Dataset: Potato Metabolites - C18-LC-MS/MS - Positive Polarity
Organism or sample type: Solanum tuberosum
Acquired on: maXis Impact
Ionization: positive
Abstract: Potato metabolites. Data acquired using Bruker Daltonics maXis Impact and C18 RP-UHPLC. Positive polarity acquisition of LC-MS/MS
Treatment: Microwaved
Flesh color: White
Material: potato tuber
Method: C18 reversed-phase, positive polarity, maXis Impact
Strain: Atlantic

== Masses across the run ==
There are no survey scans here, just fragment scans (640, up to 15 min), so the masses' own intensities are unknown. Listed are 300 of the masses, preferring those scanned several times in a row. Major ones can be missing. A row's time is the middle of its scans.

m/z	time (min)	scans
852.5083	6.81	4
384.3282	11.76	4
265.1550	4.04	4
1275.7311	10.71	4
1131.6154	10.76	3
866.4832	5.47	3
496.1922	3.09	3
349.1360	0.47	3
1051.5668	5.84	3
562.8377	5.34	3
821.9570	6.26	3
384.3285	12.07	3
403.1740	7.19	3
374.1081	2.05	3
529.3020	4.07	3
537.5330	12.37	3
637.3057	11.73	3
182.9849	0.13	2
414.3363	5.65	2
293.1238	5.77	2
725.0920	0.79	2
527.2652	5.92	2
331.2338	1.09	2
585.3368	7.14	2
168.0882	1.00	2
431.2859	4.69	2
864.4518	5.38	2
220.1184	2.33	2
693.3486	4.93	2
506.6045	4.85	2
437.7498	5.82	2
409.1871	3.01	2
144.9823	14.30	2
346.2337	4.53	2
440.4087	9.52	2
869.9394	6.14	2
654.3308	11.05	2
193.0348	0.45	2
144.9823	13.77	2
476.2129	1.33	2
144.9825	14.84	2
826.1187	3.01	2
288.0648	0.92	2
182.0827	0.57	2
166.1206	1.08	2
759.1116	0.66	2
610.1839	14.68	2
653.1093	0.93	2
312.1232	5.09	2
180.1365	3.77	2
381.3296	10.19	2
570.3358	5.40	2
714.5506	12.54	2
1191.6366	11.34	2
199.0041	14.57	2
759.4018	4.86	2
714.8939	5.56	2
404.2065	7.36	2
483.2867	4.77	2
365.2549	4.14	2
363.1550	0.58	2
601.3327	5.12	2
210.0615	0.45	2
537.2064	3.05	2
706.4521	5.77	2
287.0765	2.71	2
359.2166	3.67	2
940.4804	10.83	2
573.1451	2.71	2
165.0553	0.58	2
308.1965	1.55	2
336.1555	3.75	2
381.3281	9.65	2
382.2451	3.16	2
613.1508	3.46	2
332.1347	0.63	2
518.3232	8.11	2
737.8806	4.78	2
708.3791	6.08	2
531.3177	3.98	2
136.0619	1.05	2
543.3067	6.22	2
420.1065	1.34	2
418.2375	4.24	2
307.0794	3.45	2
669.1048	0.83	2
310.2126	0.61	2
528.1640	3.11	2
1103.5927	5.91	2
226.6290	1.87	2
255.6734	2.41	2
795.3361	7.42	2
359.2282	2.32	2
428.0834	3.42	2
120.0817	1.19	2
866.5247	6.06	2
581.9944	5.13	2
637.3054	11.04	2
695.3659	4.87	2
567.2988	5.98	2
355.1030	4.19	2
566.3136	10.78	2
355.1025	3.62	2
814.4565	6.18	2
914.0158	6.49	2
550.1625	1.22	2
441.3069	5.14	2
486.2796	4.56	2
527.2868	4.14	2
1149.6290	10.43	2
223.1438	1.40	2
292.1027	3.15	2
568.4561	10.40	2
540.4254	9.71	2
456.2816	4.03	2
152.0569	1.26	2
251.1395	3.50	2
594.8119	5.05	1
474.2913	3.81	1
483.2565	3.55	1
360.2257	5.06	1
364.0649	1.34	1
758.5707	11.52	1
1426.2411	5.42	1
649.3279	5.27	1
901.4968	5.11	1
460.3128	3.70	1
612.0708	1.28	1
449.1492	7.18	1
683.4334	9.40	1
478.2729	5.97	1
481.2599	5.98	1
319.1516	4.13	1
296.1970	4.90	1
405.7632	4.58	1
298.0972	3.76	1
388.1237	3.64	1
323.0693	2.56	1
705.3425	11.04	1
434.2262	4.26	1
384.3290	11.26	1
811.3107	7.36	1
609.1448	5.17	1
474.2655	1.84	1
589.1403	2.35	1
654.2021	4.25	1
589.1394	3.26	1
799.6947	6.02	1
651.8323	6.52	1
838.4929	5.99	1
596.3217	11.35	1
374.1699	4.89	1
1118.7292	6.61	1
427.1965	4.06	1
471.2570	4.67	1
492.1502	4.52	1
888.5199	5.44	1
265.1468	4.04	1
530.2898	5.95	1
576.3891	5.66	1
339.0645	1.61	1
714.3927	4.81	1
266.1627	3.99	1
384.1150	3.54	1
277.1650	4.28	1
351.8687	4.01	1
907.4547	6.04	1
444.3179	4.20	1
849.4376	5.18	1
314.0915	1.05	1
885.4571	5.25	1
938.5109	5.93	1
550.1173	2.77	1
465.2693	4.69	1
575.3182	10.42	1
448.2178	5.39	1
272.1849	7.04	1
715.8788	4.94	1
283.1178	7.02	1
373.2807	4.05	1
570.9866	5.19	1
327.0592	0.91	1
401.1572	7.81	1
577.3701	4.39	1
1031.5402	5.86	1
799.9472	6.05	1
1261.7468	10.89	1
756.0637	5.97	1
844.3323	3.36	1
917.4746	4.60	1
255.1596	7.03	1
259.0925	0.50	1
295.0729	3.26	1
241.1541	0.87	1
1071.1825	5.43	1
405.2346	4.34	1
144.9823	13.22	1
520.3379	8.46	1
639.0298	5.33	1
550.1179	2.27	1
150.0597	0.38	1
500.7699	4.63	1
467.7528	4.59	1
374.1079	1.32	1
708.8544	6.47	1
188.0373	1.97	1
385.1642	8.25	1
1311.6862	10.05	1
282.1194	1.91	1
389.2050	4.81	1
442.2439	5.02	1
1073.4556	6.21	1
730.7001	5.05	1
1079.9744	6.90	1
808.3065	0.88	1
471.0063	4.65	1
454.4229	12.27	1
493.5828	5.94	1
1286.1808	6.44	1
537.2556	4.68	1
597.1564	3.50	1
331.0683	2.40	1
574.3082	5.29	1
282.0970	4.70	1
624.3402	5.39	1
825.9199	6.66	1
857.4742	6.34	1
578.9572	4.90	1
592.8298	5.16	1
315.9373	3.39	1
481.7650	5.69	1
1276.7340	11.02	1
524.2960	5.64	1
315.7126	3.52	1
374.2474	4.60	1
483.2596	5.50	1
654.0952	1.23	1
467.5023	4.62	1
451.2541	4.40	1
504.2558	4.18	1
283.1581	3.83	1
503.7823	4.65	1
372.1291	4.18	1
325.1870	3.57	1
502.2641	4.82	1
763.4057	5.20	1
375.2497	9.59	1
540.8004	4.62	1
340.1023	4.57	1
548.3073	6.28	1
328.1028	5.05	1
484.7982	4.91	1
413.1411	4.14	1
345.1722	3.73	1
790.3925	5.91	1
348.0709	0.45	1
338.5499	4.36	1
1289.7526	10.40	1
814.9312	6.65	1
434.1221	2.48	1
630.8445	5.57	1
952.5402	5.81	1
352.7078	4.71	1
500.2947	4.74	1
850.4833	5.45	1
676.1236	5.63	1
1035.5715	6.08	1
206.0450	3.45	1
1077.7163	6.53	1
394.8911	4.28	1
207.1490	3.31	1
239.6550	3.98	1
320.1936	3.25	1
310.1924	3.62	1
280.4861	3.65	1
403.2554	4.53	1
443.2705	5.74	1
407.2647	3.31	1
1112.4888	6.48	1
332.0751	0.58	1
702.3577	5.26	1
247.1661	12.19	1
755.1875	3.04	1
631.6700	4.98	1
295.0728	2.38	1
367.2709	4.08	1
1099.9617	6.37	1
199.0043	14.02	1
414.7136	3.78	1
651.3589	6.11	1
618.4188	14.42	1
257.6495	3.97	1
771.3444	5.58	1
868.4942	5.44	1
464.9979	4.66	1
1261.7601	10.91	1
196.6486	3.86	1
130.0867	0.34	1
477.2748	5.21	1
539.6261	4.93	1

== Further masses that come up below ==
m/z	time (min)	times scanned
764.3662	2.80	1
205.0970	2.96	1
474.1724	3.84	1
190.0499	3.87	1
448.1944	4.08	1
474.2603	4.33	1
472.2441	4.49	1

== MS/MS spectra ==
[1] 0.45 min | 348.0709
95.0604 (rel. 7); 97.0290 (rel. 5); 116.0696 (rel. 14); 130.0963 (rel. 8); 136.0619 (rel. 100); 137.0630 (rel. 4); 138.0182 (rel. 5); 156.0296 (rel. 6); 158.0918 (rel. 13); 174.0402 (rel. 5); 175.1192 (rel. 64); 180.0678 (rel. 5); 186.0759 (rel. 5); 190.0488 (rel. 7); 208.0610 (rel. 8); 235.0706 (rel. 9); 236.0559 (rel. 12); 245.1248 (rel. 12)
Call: [M+H]+ of C10H14N5O7P; probably adenosine 5'-monophosphate, Nc1ncnc2c1ncn2C1OC(COP(=O)(O)O)C(O)C1O or a near isomer. Confidence 0.78.
Ranked candidates for C10H14N5O7P [M+H]+: 0.14 adenosine 5'-monophosphate, Nc1ncnc2c1ncn2C1OC(COP(=O)(O)O)C(O)C1O; 0.05 2'-Adenylic acid, Nc1ncnc2c1ncn2C1OC(CO)C(O)C1OP(=O)(O)O; 0.04 Nc1ncnc2c1ncn2C1(O)OCC(OCP(=O)(O)O)C1O; 0.03 3'-AMP, Nc1ncnc2c1ncn2C1OC(CO)C(OP(=O)(O)O)C1O; 0.74 none of these
Assigned peaks: 95.0604 C5H7N2+; 97.0290 C5H5O2+; 116.0696 C5H10NO2+; 130.0963 C5H12N3O+; 136.0619 C5H6N5+; 138.0182 C6H4NO3+; 158.0918 C6H12N3O2+

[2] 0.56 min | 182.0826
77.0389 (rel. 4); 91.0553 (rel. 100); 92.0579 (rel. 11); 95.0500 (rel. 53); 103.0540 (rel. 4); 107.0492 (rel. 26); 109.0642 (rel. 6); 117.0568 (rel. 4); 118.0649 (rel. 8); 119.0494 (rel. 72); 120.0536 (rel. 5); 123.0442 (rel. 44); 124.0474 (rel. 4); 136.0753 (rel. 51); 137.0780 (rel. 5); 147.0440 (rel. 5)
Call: [M+H]+ of Tyrosine (C9H11NO3); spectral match. NC(Cc1ccc(O)cc1)C(=O)O.
Assigned peaks: 77.0389 C6H5+ phenyl; 91.0553 C7H7+ benzyl/tropylium; 95.0500 C6H7O+ (piece *c1ccc(O)cc1); 107.0492 C7H7O+ hydroxybenzyl; 119.0494 C8H7O+ (CH5NO2 lost); 123.0442 C7H7O2+ (C2H5NO lost); 136.0753 C8H10NO+ tyrosine immonium

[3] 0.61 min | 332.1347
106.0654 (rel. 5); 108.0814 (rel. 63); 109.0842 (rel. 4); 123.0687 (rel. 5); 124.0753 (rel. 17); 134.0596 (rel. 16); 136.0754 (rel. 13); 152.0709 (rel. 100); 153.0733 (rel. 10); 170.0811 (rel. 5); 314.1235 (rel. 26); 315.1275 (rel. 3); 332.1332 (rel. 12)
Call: Tentatively Pyridoxine + O-Hex, Cc1ncc(COC2OC(CO)C(O)C(O)C2O)c(CO)c1O or a related isomer (C14H21NO8, [M+H]+). Confidence 0.67.
Ranked candidates for C14H21NO8 [M+H]+: 0.24 Pyridoxine + O-Hex, Cc1ncc(COC2OC(CO)C(O)C(O)C2O)c(CO)c1O; 0.06 Cc1ncc(COCC2OC(O)C(O)C(O)C2O)c(CO)c1O; 0.04 Cc1ncc(COC2(CO)OC(CO)C(O)C2O)c(CO)c1O; 0.66 none of these
Assigned peaks: 106.0654 C7H8N+; 108.0814 C7H10N+; 124.0753 C7H10NO+; 134.0596 C8H8NO+; 136.0754 C8H10NO+; 152.0709 C8H10NO2+; 170.0811 C8H12NO3+; 314.1235 C14H20NO7+ (H2O lost); 332.1332 C14H22NO8+ (precursor)

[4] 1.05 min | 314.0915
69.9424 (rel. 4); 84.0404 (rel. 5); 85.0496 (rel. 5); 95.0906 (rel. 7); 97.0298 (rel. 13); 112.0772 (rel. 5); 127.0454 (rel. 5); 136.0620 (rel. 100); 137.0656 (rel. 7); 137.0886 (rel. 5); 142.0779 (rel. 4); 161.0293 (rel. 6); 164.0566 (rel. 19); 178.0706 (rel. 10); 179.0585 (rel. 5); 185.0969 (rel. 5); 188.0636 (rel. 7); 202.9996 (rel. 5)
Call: Tentatively 5'-Deoxy-5'-(methylsulfinyl)adenosine, C[S+]([O-])CC1OC(n2cnc3c(N)ncnc32)C(O)C1O (C11H15N5O4S, [M+H]+). Confidence 0.55.
Ranked candidates for C11H15N5O4S [M+H]+: 0.55 5'-Deoxy-5'-(methylsulfinyl)adenosine, C[S+]([O-])CC1OC(n2cnc3c(N)ncnc32)C(O)C1O; 0.45 none of these
Assigned peaks: 136.0620 C5H6N5+; 164.0566 C6H6N5O+; 179.0585 C4H11N4O2S+

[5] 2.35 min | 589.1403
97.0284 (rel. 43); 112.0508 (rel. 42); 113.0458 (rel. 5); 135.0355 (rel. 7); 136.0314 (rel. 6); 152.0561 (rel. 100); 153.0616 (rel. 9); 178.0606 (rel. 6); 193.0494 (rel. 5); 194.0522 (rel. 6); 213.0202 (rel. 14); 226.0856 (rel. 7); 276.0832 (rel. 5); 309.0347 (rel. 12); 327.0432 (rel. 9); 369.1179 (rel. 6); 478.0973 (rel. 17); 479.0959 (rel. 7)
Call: Tentatively Nc1ccn(C2OC(COP(=O)(O)OC3C(CO)OC(n4cnc5c(=O)[nH]c(N)nc54)C3O)C(O)C2O)c(=O)n1 or a related isomer (C19H25N8O12P, [M+H]+). Confidence 0.52.
Ranked candidates for C19H25N8O12P [M+H]+: 0.14 Nc1ccn(C2OC(COP(=O)(O)OC3C(CO)OC(n4cnc5c(=O)[nH]c(N)nc54)C3O)C(O)C2O)c(=O)n1; 0.12 N=c1ccn(C2OC(CO)C(O)C2OP(=O)(O)OCC2OC(n3cnc4c(O)nc(=N)[nH]c43)C(O)C2O)c(O)n1; 0.06 Nc1ccn(C2OC(CO)C(OP(=O)(O)OCC3OC(n4cnc5c(=O)[nH]c(N)nc54)C(O)C3O)C2O)c(=O)n1; 0.68 none of these
Assigned peaks: 97.0284 C5H5O2+

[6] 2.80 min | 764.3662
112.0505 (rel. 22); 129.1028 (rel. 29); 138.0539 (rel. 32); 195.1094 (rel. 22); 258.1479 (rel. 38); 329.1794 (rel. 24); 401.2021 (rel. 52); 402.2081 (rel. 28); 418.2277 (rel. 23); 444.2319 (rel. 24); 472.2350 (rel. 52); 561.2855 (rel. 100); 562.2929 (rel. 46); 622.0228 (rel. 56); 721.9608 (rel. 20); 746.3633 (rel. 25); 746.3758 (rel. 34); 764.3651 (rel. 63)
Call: Tentatively CC(=O)NC1C(O)OC(CO)C(O)C1OC(C)C(=O)NC(C)C(=O)NC(CCC(=O)NC(CCCCN)C(=O)NC(C)C(=O)NC(C)C(=O)O)C(=O)O or a related isomer (C31H53N7O15, [M+H]+). This scan alone may not settle the call. Confidence 0.62.
Assigned peaks: 112.0505 C4H6N3O+; 138.0539 C7H8NO2+; 195.1094 C5H15N4O4+; 258.1479 C16H20NO2+; 764.3651 C31H54N7O15+ (precursor)

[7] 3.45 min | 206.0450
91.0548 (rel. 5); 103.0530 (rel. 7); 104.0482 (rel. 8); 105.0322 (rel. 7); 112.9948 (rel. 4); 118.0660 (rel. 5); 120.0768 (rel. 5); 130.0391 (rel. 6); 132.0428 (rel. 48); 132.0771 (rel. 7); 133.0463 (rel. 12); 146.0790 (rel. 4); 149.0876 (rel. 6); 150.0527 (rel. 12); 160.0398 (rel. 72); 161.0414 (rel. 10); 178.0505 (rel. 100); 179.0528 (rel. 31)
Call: Tentatively xanthurenic acid, O=C(O)c1cc(O)c2cccc(O)c2n1 (C10H7NO4, [M+H]+). Confidence 0.52.
Ranked candidates for C10H7NO4 [M+H]+: 0.52 xanthurenic acid, O=C(O)c1cc(O)c2cccc(O)c2n1; 0.04 6-hydroxykynurenic acid, O=C(O)c1cc(=O)c2cc(O)ccc2[nH]1; 0.44 none of these
Assigned peaks: 91.0548 C7H7+; 103.0530 C8H7+; 104.0482 C7H6N+; 105.0322 C7H5O+; 118.0660 C8H8N+ (C2O4 lost); 160.0398 C9H6NO2+ (CH2O2 lost); 178.0505 C9H8NO3+ (CO lost)

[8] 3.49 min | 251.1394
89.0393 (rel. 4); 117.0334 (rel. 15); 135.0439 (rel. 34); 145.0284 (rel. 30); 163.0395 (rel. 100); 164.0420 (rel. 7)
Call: Likely Caffeoyl putrescin, NCCCCNC(=O)C=Cc1ccc(O)c(O)c1 (C13H18N2O3, [M+H]+). Confidence 0.88.
Ranked candidates for C13H18N2O3 [M+H]+: 0.88 Caffeoyl putrescin, NCCCCNC(=O)C=Cc1ccc(O)c(O)c1; 0.12 none of these
Assigned peaks: 89.0393 C7H5+; 117.0334 C8H5O+; 135.0439 C8H7O2+ (piece *C=Cc1ccc(O)c(O)c1); 163.0395 C9H7O3+ caffeoyl acylium

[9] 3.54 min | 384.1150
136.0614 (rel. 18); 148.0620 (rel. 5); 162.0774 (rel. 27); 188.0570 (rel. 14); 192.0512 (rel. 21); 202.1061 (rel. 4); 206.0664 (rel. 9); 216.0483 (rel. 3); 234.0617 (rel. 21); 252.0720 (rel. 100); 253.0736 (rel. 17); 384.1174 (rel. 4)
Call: Putatively S-N6-succinyladenosine (C14H17N5O8, [M+H]+): O=C(O)CC(Nc1ncnc2c1ncn2C1OC(CO)C(O)C1O)C(=O)O Isomers are not excluded.
Assigned peaks: 148.0620 C6H6N5+; 162.0774 C7H8N5+; 188.0570 C8H6N5O+; 252.0720 C9H10N5O4+ (piece *n1cnc2c(NC(CC(=O)O)C(=O)O)ncnc21); 384.1174 C14H18N5O8+ (precursor)

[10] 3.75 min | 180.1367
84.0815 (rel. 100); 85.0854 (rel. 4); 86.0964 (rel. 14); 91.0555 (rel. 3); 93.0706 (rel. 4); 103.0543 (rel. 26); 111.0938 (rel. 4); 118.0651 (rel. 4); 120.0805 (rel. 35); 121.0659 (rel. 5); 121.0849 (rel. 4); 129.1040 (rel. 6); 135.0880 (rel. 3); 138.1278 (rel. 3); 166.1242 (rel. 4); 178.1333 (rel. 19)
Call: Tentatively Candicine, C[N+](C)(C)CCc1ccc(O)cc1 (C11H18NO, [M]+). This spectrum alone may not be enough to confirm it. Confidence 0.53.
Ranked candidates for C11H18NO [M]+: 0.53 Candicine, C[N+](C)(C)CCc1ccc(O)cc1; 0.47 none of these
Assigned peaks: 84.0815 C5H10N+ (C6H8O lost); 86.0964 C5H12N+ (C6H6O lost); 93.0706 C7H9+ (C4H9NO lost); 103.0543 C8H7+; 118.0651 C8H8N+; 120.0805 C8H10N+ (C3H8O lost); 121.0659 C8H9O+ (C3H9N lost)

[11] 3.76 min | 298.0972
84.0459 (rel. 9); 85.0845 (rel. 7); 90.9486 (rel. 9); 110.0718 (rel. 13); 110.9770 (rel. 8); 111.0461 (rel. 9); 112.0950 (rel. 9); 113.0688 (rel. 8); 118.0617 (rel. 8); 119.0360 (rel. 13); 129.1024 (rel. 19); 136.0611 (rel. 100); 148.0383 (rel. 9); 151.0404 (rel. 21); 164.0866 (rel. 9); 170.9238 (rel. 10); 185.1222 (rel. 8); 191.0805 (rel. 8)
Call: Tentatively 5'-methylthioadenosine, CSCC1OC(n2cnc3c(N)ncnc32)C(O)C1O (C11H15N5O3S, [M+H]+). This scan alone may not settle the call. Confidence 0.66.
Ranked candidates for C11H15N5O3S [M+H]+: 0.66 5'-methylthioadenosine, CSCC1OC(n2cnc3c(N)ncnc32)C(O)C1O; 0.34 none of these
Assigned peaks: 110.0718 C5H8N3+; 118.0617 C3H8N3O2+; 119.0360 C5H3N4+; 136.0611 C5H6N5+; 148.0383 C8H6NO2+; 191.0805 C10H11N2O2+

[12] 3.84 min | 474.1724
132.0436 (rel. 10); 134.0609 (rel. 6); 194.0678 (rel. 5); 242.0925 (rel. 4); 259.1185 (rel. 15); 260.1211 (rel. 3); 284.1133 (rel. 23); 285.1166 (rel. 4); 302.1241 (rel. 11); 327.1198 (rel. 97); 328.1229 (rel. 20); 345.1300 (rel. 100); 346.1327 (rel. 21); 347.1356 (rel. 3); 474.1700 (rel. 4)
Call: Likely Folinic acid, Nc1nc(=O)c2c([nH]1)NCC(CNc1ccc(C(=O)NC(CCC(=O)O)C(=O)O)cc1)N2C=O (C20H23N7O7, [M+H]+). Confidence 0.75. Likely class: Carboxylic acids and derivatives.
Ranked candidates for C20H23N7O7 [M+H]+: 0.75 Folinic acid, Nc1nc(=O)c2c([nH]1)NCC(CNc1ccc(C(=O)NC(CCC(=O)O)C(=O)O)cc1)N2C=O; 0.05 CN1C(=O)c2nc(N)nc(=O)n2CC1CNc1ccc(C(=O)NC(CCC(=O)O)C(=O)O)cc1; 0.03 10-Formyltetrahydrofolate, Nc1nc2c(c(=O)[nH]1)NC(CN(C=O)c1ccc(C(=O)NC(CCC(=O)O)C(=O)O)cc1)CN2; 0.17 none of these
Assigned peaks: 132.0436 C8H6NO+; 134.0609 C8H8NO+; 194.0678 C7H8N5O2+ (piece *C1CNc2[nH]c(N)nc(=O)c2N1C=O); 242.0925 C13H12N3O2+; 345.1300 C15H17N6O4+; 474.1700 C20H24N7O7+ (precursor)

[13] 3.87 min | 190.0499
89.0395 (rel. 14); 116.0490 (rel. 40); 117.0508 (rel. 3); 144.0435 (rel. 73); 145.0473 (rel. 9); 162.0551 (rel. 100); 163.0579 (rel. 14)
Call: [M+H]+ of C10H7NO3. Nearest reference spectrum Kynurenic acid, O=C(O)c1cc(O)c2ccccc2n1; the fit is partial, so an isomer is as likely. Could also be 1-oxo-1,2-dihydroisoquinoline-3-carboxylic acid (O=C(O)c1cc2ccccc2c(=O)[nH]1).
Assigned peaks: 89.0395 C7H5+; 116.0490 C8H6N+ (C2H2O3 lost); 144.0435 C9H6NO+ (CH2O2 lost); 162.0551 C9H8NO2+ (CO lost)

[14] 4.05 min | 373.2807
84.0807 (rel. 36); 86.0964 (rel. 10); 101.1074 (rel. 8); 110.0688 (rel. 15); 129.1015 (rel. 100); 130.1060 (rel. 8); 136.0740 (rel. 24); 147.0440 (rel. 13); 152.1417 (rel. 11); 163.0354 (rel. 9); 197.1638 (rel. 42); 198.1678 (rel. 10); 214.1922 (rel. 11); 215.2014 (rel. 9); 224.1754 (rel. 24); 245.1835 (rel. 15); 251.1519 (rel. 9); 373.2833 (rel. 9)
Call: Tentatively Leu-Lys-Leu, CC(C)CC(N)C(=O)NC(CCCCN)C(=O)NC(CC(C)C)C(=O)O or a related isomer (C18H36N4O4, [M+H]+). Confidence 0.51.
Assigned peaks: 84.0807 C5H10N+; 86.0964 C5H12N+; 101.1074 C5H13N2+; 147.0440 C9H7O2+; 197.1638 C11H21N2O+; 214.1922 C11H24N3O+; 215.2014 C13H27O2+; 224.1754 C12H22N3O+; 373.2833 C18H37N4O4+ (precursor)

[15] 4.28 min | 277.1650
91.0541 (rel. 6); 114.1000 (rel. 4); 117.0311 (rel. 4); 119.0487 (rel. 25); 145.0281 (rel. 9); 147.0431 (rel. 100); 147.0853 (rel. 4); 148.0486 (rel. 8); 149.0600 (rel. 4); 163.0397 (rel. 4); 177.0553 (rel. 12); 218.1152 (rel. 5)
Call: Level 3: C14H20N4O2 | [M+H]+ | Coumaroyl agmatine or isomer | NC(N)=NCCCCNC(=O)C=Cc1ccc(O)cc1.
Assigned peaks: 91.0541 C7H7+; 119.0487 C8H7O+; 147.0431 C9H7O2+

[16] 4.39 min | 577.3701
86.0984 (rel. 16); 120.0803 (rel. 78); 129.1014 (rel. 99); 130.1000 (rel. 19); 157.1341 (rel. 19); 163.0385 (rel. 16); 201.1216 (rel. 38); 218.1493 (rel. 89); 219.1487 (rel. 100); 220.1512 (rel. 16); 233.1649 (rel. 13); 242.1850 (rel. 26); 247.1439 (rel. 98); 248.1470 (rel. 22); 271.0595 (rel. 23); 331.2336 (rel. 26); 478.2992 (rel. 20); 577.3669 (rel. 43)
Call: Tentatively CC(C)CC(NC(=O)C(N)CCCCN)C(=O)NC(C(=O)NC(Cc1ccccc1)C(=O)NC(C)C(=O)O)C(C)C or a related isomer (C29H48N6O6, [M+H]+). Confidence 0.51.
Assigned peaks: 120.0803 C8H10N+; 157.1341 C8H17N2O+; 163.0385 C9H7O3+; 218.1493 C9H20N3O3+; 219.1487 C13H19N2O+; 233.1649 C14H21N2O+; 242.1850 C12H24N3O2+; 247.1439 C14H19N2O2+; 331.2336 C15H31N4O4+; 478.2992 C24H40N5O5+ (C5H9NO lost); 577.3669 C29H49N6O6+ (precursor)

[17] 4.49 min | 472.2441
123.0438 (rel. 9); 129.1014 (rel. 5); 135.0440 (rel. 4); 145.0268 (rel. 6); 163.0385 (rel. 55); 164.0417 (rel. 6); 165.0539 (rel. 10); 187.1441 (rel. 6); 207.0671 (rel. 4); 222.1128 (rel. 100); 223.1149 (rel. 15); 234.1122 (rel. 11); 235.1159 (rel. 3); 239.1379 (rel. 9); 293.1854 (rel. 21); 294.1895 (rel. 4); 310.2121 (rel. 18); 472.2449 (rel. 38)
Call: Tentatively O=C(C=Cc1ccc(O)c(O)c1)NCCCCNCCCNC(=O)CCc1ccc(O)c(O)c1 (C25H33N3O6, [M+H]+). Confidence 0.60.
Ranked candidates for C25H33N3O6 [M+H]+: 0.60 O=C(C=Cc1ccc(O)c(O)c1)NCCCCNCCCNC(=O)CCc1ccc(O)c(O)c1; 0.40 none of these
Assigned peaks: 123.0438 C7H7O2+; 163.0385 C9H7O3+; 165.0539 C9H9O3+; 187.1441 C9H19N2O2+; 222.1128 C12H16NO3+; 234.1122 C13H16NO3+; 239.1379 C12H19N2O3+; 293.1854 C16H25N2O3+; 310.2121 C16H28N3O3+; 472.2449 C25H34N3O6+ (precursor)

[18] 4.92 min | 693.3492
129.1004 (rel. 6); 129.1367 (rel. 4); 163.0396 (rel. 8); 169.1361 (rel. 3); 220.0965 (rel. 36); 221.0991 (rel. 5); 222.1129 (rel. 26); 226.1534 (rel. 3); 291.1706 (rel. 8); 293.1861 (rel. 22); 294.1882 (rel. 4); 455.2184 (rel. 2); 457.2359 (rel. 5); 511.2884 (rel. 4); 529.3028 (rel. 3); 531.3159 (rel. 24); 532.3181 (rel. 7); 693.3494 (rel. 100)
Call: Likely O=C(C=Cc1ccc(O)c(O)c1)NCCCN(CCCCNCCCNC(=O)CCc1ccc(O)c(O)c1)C(=O)CCc1ccc(O)c(O)c1 (C37H48N4O9, [M+H]+). Confidence 0.70.
Ranked candidates for C37H48N4O9 [M+H]+: 0.70 O=C(C=Cc1ccc(O)c(O)c1)NCCCN(CCCCNCCCNC(=O)CCc1ccc(O)c(O)c1)C(=O)CCc1ccc(O)c(O)c1; 0.30 none of these
Assigned peaks: 163.0396 C9H7O3+ caffeoyl acylium; 220.0965 C12H14NO3+; 222.1129 C12H16NO3+; 226.1534 C11H20N3O2+; 291.1706 C16H23N2O3+; 293.1861 C16H25N2O3+ (piece *CCCCNCCCNC(=O)CCc1ccc(O)c(O)c1); 531.3159 C28H43N4O6+; 693.3494 C37H49N4O9+ (precursor)

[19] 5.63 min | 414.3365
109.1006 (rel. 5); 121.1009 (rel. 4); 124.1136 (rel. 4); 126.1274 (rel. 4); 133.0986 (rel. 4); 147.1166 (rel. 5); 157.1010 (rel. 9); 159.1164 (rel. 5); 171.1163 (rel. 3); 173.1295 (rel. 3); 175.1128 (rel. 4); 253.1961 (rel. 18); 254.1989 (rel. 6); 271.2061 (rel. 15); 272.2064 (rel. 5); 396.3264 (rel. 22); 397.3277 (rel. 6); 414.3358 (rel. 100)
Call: [M+H]+ of C27H43NO2. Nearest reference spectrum Solasodine, CC1CCC2(NC1)OC1CC3C4CC=C5CC(O)CCC5(C)C4CCC3(C)C1C2C; the fit is partial, so an isomer is as likely.
Assigned peaks: 109.1006 C8H13+; 121.1009 C9H13+; 126.1274 C8H16N+; 147.1166 C11H15+; 157.1010 C12H13+; 159.1164 C12H15+; 171.1163 C13H15+; 175.1128 C12H15O+; 253.1961 C19H25+; 271.2061 C19H27O+; 396.3264 C27H42NO+ (H2O lost); 414.3358 C27H44NO2+ (precursor)

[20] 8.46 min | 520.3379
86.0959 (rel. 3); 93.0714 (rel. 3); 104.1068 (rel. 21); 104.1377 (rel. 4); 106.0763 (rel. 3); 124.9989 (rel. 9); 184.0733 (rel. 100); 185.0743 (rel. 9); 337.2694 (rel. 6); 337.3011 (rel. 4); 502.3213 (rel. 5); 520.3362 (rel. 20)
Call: LPC 18:2, C26H50NO7P, [M+H]+; lysophosphatidylcholine by its class-specific fragments.
Assigned peaks: 104.1068 C5H14NO+; 124.9989 C2H6O4P+; 184.0733 C5H15NO4P+; 520.3362 C26H51NO7P+ (precursor)

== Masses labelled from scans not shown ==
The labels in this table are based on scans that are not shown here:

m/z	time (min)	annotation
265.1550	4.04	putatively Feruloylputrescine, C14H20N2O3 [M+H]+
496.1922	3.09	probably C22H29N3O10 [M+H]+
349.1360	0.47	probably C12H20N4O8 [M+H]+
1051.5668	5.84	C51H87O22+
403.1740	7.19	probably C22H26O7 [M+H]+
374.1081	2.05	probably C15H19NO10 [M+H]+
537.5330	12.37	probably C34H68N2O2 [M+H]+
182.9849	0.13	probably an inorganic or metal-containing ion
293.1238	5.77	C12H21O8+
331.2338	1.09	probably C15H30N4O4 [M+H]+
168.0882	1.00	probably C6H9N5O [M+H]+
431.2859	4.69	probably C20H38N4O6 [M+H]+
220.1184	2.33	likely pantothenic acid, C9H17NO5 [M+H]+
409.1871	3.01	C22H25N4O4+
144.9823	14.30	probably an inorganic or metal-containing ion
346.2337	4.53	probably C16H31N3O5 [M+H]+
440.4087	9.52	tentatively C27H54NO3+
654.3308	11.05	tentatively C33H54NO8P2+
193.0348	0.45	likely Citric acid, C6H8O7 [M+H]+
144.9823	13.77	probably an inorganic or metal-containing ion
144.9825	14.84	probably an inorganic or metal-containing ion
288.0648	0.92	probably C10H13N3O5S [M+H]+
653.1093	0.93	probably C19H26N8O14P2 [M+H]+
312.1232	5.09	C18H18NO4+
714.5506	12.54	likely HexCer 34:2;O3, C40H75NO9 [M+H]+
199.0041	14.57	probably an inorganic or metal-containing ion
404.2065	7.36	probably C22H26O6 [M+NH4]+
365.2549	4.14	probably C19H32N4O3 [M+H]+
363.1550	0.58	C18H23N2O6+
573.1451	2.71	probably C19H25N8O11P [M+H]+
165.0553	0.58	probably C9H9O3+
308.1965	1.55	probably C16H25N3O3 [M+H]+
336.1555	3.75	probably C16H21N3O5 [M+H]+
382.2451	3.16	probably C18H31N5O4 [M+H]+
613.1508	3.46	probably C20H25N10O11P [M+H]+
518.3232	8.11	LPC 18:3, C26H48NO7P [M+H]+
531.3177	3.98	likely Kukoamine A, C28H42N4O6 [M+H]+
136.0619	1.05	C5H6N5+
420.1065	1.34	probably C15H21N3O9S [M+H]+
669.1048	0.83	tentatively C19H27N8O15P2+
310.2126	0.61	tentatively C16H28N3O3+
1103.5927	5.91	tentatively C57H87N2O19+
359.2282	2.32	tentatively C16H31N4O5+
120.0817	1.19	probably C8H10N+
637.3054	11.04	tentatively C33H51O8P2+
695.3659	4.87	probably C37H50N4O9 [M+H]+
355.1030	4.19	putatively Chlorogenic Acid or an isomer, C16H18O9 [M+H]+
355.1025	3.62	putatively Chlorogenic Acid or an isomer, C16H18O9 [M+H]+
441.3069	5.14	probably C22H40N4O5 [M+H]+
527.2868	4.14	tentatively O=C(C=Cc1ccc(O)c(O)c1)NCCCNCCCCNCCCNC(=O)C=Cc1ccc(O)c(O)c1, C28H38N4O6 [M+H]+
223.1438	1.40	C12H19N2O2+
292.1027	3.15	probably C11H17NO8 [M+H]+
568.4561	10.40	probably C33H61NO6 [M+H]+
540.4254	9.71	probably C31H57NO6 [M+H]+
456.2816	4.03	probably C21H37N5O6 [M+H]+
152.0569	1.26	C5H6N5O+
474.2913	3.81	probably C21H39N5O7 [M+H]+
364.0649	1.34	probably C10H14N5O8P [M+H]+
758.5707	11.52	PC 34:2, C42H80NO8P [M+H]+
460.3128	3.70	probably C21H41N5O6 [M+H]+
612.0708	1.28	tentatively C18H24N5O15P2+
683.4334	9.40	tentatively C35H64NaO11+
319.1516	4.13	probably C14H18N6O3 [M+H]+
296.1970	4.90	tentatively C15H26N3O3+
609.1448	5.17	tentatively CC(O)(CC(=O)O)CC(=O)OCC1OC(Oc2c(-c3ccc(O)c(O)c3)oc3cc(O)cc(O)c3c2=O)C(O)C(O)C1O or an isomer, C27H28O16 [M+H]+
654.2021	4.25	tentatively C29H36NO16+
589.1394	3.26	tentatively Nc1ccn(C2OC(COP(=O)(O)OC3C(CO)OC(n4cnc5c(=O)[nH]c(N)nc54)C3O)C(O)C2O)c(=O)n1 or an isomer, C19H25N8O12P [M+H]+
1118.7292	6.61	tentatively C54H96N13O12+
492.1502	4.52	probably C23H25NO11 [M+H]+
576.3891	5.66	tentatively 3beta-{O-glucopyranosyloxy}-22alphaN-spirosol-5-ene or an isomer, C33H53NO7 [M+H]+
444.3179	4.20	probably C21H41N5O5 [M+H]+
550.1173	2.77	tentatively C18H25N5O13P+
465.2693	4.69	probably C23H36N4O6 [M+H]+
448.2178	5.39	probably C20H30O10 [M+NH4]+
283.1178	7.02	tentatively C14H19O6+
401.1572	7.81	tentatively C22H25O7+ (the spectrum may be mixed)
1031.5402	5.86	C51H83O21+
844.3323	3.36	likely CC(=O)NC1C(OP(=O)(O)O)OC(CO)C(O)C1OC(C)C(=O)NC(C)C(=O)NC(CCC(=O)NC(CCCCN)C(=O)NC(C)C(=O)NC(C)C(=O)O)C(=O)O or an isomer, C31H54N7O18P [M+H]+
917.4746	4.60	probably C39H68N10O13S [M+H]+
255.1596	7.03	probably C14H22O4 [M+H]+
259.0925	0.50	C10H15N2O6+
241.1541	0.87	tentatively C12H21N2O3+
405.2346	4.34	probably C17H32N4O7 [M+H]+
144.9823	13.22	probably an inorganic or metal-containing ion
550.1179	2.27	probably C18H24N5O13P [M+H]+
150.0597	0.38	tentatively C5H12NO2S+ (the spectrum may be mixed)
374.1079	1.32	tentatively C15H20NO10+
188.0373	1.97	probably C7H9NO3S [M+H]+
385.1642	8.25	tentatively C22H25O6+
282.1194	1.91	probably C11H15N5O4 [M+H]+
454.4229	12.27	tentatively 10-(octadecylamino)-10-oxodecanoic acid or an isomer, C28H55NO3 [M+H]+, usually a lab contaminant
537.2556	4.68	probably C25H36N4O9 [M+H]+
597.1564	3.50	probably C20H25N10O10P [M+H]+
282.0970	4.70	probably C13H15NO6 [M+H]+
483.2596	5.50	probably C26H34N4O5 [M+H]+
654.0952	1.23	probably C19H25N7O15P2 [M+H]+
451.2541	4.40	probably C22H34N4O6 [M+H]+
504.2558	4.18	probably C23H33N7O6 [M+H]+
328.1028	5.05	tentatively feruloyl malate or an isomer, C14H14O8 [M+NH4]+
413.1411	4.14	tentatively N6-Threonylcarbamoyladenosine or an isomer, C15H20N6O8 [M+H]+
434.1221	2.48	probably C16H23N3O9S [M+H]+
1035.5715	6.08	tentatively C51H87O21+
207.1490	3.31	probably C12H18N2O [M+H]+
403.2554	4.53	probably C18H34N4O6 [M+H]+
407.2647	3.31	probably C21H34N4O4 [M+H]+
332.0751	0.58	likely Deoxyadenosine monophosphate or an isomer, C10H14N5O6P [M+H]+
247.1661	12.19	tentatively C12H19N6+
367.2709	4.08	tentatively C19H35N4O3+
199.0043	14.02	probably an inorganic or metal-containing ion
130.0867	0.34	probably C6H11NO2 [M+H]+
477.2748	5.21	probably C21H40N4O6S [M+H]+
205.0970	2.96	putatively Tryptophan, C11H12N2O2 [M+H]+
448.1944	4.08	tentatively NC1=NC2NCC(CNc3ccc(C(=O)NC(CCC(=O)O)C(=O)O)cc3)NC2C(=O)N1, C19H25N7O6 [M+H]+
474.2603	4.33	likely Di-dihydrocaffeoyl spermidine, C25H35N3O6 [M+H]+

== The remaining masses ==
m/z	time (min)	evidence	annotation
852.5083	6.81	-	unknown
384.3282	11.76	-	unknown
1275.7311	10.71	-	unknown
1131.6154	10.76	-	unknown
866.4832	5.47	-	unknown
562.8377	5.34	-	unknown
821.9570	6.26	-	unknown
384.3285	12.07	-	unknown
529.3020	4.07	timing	probably [2M+H]+ of the molecule that gives 265.1550 (putatively Feruloylputrescine)
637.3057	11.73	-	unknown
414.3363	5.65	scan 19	tentatively Solasodine or an isomer, C27H43NO2 [M+H]+
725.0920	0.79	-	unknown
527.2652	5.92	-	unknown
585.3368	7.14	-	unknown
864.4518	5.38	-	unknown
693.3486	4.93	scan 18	likely O=C(C=Cc1ccc(O)c(O)c1)NCCCN(CCCCNCCCNC(=O)CCc1ccc(O)c(O)c1)C(=O)CCc1ccc(O)c(O)c1, C37H48N4O9 [M+H]+
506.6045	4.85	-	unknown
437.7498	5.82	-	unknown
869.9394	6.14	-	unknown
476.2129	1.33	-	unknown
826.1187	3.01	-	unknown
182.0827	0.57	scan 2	putatively Tyrosine, C9H11NO3 [M+H]+
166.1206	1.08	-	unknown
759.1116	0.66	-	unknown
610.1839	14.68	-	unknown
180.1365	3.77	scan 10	tentatively Candicine, C11H18NO [M]+
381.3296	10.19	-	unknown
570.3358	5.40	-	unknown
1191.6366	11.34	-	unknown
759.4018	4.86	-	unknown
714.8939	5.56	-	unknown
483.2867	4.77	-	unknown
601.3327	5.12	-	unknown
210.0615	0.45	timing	probably [M+NH4]+ of the molecule that gives 193.0348 (likely Citric acid)
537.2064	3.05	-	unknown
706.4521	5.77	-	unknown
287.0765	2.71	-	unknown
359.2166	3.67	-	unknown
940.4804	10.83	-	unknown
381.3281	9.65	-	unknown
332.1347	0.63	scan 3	tentatively Pyridoxine + O-Hex or an isomer, C14H21NO8 [M+H]+
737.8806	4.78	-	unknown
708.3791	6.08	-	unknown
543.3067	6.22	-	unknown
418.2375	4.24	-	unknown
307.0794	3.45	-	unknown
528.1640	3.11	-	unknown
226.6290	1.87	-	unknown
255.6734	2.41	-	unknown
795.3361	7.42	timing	probably [2M+Na]+ of the molecule that gives 404.2065 (C22H26O6)
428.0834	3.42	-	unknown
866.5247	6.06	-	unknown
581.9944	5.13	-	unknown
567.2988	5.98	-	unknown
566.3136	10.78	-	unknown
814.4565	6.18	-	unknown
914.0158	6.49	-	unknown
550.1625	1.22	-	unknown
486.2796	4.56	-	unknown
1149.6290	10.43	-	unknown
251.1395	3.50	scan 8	likely Caffeoyl putrescin, C13H18N2O3 [M+H]+
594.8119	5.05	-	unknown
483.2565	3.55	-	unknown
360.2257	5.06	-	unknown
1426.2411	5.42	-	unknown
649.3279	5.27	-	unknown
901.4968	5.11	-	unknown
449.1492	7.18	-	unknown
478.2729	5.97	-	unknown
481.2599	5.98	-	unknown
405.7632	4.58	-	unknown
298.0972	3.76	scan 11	tentatively 5'-methylthioadenosine, C11H15N5O3S [M+H]+
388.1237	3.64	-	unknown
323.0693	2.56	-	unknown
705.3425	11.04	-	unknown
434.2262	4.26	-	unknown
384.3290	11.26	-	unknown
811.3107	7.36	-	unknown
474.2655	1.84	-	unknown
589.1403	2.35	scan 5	tentatively Nc1ccn(C2OC(COP(=O)(O)OC3C(CO)OC(n4cnc5c(=O)[nH]c(N)nc54)C3O)C(O)C2O)c(=O)n1 or an isomer, C19H25N8O12P [M+H]+
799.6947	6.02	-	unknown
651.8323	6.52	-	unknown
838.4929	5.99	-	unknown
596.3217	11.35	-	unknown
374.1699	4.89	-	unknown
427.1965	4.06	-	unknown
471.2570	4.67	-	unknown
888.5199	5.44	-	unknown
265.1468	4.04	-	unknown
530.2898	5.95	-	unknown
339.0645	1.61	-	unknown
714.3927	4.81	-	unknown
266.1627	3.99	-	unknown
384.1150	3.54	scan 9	putatively S-N6-succinyladenosine, C14H17N5O8 [M+H]+
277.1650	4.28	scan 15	tentatively Coumaroyl agmatine or an isomer, C14H20N4O2 [M+H]+
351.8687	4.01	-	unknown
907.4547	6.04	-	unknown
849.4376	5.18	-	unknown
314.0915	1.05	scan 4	tentatively 5'-Deoxy-5'-(methylsulfinyl)adenosine, C11H15N5O4S [M+H]+
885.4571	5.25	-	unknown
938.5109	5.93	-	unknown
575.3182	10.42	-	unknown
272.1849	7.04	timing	probably [M+NH4]+ of the molecule that gives 255.1596 (C14H22O4)
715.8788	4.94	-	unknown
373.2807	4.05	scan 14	tentatively Leu-Lys-Leu or an isomer, C18H36N4O4 [M+H]+
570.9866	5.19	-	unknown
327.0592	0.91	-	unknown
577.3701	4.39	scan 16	tentatively CC(C)CC(NC(=O)C(N)CCCCN)C(=O)NC(C(=O)NC(Cc1ccccc1)C(=O)NC(C)C(=O)O)C(C)C or an isomer, C29H48N6O6 [M+H]+
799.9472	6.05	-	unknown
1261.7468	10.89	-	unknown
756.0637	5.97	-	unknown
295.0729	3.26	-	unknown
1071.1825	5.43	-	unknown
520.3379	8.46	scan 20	LPC 18:2, C26H50NO7P [M+H]+
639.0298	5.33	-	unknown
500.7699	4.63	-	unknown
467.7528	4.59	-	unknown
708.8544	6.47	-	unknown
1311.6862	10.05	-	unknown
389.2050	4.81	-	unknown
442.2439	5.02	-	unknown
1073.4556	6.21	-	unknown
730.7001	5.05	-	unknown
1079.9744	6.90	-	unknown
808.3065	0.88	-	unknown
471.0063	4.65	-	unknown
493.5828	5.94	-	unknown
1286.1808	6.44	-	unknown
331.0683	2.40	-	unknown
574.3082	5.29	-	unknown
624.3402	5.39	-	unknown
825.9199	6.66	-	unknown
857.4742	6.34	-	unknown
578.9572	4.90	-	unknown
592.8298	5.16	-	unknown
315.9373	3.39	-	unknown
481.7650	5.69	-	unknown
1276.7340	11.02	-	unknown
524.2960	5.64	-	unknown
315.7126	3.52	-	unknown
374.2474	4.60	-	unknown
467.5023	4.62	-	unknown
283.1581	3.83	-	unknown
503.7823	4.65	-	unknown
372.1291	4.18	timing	probably [M+NH4]+ of the molecule that gives 355.1030 (putatively Chlorogenic Acid or an isomer)
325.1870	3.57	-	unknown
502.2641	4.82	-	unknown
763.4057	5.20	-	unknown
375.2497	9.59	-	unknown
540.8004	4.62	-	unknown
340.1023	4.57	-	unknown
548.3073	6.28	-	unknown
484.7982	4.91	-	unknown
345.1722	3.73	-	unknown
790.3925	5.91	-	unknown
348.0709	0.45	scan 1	likely adenosine 5'-monophosphate or an isomer, C10H14N5O7P [M+H]+
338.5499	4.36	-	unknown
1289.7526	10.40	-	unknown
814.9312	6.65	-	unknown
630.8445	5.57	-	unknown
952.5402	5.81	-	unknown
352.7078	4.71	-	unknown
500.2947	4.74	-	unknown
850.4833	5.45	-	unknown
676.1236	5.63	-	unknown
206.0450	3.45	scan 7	tentatively xanthurenic acid, C10H7NO4 [M+H]+
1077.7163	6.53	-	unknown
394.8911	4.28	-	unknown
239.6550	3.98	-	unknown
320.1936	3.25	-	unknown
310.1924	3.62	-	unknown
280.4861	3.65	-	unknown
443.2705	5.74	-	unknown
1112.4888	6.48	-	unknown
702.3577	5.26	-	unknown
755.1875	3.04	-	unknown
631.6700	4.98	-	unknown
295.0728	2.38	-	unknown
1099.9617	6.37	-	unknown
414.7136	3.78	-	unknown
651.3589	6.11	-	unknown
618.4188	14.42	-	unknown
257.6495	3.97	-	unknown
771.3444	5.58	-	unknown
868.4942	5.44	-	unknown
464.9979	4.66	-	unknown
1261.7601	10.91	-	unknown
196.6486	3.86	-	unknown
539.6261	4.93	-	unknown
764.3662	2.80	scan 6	tentatively CC(=O)NC1C(O)OC(CO)C(O)C1OC(C)C(=O)NC(C)C(=O)NC(CCC(=O)NC(CCCCN)C(=O)NC(C)C(=O)NC(C)C(=O)O)C(=O)O or an isomer, C31H53N7O15 [M+H]+
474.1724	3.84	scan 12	likely Folinic acid, C20H23N7O7 [M+H]+
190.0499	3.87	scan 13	tentatively Kynurenic acid or an isomer, C10H7NO3 [M+H]+
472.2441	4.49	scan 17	tentatively O=C(C=Cc1ccc(O)c(O)c1)NCCCCNCCCNC(=O)CCc1ccc(O)c(O)c1, C25H33N3O6 [M+H]+

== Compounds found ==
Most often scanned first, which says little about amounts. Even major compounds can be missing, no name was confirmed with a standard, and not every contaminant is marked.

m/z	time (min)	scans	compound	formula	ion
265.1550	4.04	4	putatively Feruloylputrescine	C14H20N2O3	[M+H]+
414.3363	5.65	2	tentatively Solasodine or an isomer	C27H43NO2	[M+H]+
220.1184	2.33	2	likely pantothenic acid	C9H17NO5	[M+H]+
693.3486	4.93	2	likely O=C(C=Cc1ccc(O)c(O)c1)NCCCN(CCCCNCCCNC(=O)CCc1ccc(O)c(O)c1)C(=O)CCc1ccc(O)c(O)c1	C37H48N4O9	[M+H]+
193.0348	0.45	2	likely Citric acid	C6H8O7	[M+H]+
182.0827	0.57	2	putatively Tyrosine	C9H11NO3	[M+H]+
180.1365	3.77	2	tentatively Candicine	C11H18NO	[M]+
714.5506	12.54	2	likely HexCer 34:2;O3	C40H75NO9	[M+H]+
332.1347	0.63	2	tentatively Pyridoxine + O-Hex or an isomer	C14H21NO8	[M+H]+
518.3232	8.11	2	LPC 18:3	C26H48NO7P	[M+H]+
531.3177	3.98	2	likely Kukoamine A	C28H42N4O6	[M+H]+
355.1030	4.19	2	putatively Chlorogenic Acid or an isomer	C16H18O9	[M+H]+
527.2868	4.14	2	tentatively O=C(C=Cc1ccc(O)c(O)c1)NCCCNCCCCNCCCNC(=O)C=Cc1ccc(O)c(O)c1	C28H38N4O6	[M+H]+
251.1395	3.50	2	likely Caffeoyl putrescin	C13H18N2O3	[M+H]+
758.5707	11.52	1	PC 34:2	C42H80NO8P	[M+H]+
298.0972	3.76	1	tentatively 5'-methylthioadenosine	C11H15N5O3S	[M+H]+
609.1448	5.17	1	tentatively CC(O)(CC(=O)O)CC(=O)OCC1OC(Oc2c(-c3ccc(O)c(O)c3)oc3cc(O)cc(O)c3c2=O)C(O)C(O)C1O or an isomer	C27H28O16	[M+H]+
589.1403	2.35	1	tentatively Nc1ccn(C2OC(COP(=O)(O)OC3C(CO)OC(n4cnc5c(=O)[nH]c(N)nc54)C3O)C(O)C2O)c(=O)n1 or an isomer	C19H25N8O12P	[M+H]+
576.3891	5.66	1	tentatively 3beta-{O-glucopyranosyloxy}-22alphaN-spirosol-5-ene or an isomer	C33H53NO7	[M+H]+
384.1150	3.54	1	putatively S-N6-succinyladenosine	C14H17N5O8	[M+H]+
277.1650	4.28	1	tentatively Coumaroyl agmatine or an isomer	C14H20N4O2	[M+H]+
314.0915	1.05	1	tentatively 5'-Deoxy-5'-(methylsulfinyl)adenosine	C11H15N5O4S	[M+H]+
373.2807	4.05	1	tentatively Leu-Lys-Leu or an isomer	C18H36N4O4	[M+H]+
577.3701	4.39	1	tentatively CC(C)CC(NC(=O)C(N)CCCCN)C(=O)NC(C(=O)NC(Cc1ccccc1)C(=O)NC(C)C(=O)O)C(C)C or an isomer	C29H48N6O6	[M+H]+
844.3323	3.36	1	likely CC(=O)NC1C(OP(=O)(O)O)OC(CO)C(O)C1OC(C)C(=O)NC(C)C(=O)NC(CCC(=O)NC(CCCCN)C(=O)NC(C)C(=O)NC(C)C(=O)O)C(=O)O or an isomer	C31H54N7O18P	[M+H]+
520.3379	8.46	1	LPC 18:2	C26H50NO7P	[M+H]+
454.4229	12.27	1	tentatively 10-(octadecylamino)-10-oxodecanoic acid or an isomer, usually a lab contaminant	C28H55NO3	[M+H]+
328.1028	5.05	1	tentatively feruloyl malate or an isomer	C14H14O8	[M+NH4]+
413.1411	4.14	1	tentatively N6-Threonylcarbamoyladenosine or an isomer	C15H20N6O8	[M+H]+
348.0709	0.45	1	likely adenosine 5'-monophosphate or an isomer	C10H14N5O7P	[M+H]+
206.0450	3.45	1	tentatively xanthurenic acid	C10H7NO4	[M+H]+
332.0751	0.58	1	likely Deoxyadenosine monophosphate or an isomer	C10H14N5O6P	[M+H]+
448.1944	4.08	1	tentatively NC1=NC2NCC(CNc3ccc(C(=O)NC(CCC(=O)O)C(=O)O)cc3)NC2C(=O)N1	C19H25N7O6	[M+H]+
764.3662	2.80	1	tentatively CC(=O)NC1C(O)OC(CO)C(O)C1OC(C)C(=O)NC(C)C(=O)NC(CCC(=O)NC(CCCCN)C(=O)NC(C)C(=O)NC(C)C(=O)O)C(=O)O or an isomer	C31H53N7O15	[M+H]+
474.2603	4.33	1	likely Di-dihydrocaffeoyl spermidine	C25H35N3O6	[M+H]+
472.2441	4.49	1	tentatively O=C(C=Cc1ccc(O)c(O)c1)NCCCCNCCCNC(=O)CCc1ccc(O)c(O)c1	C25H33N3O6	[M+H]+
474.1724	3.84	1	likely Folinic acid	C20H23N7O7	[M+H]+
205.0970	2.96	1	putatively Tryptophan	C11H12N2O2	[M+H]+
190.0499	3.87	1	tentatively Kynurenic acid or an isomer	C10H7NO3	[M+H]+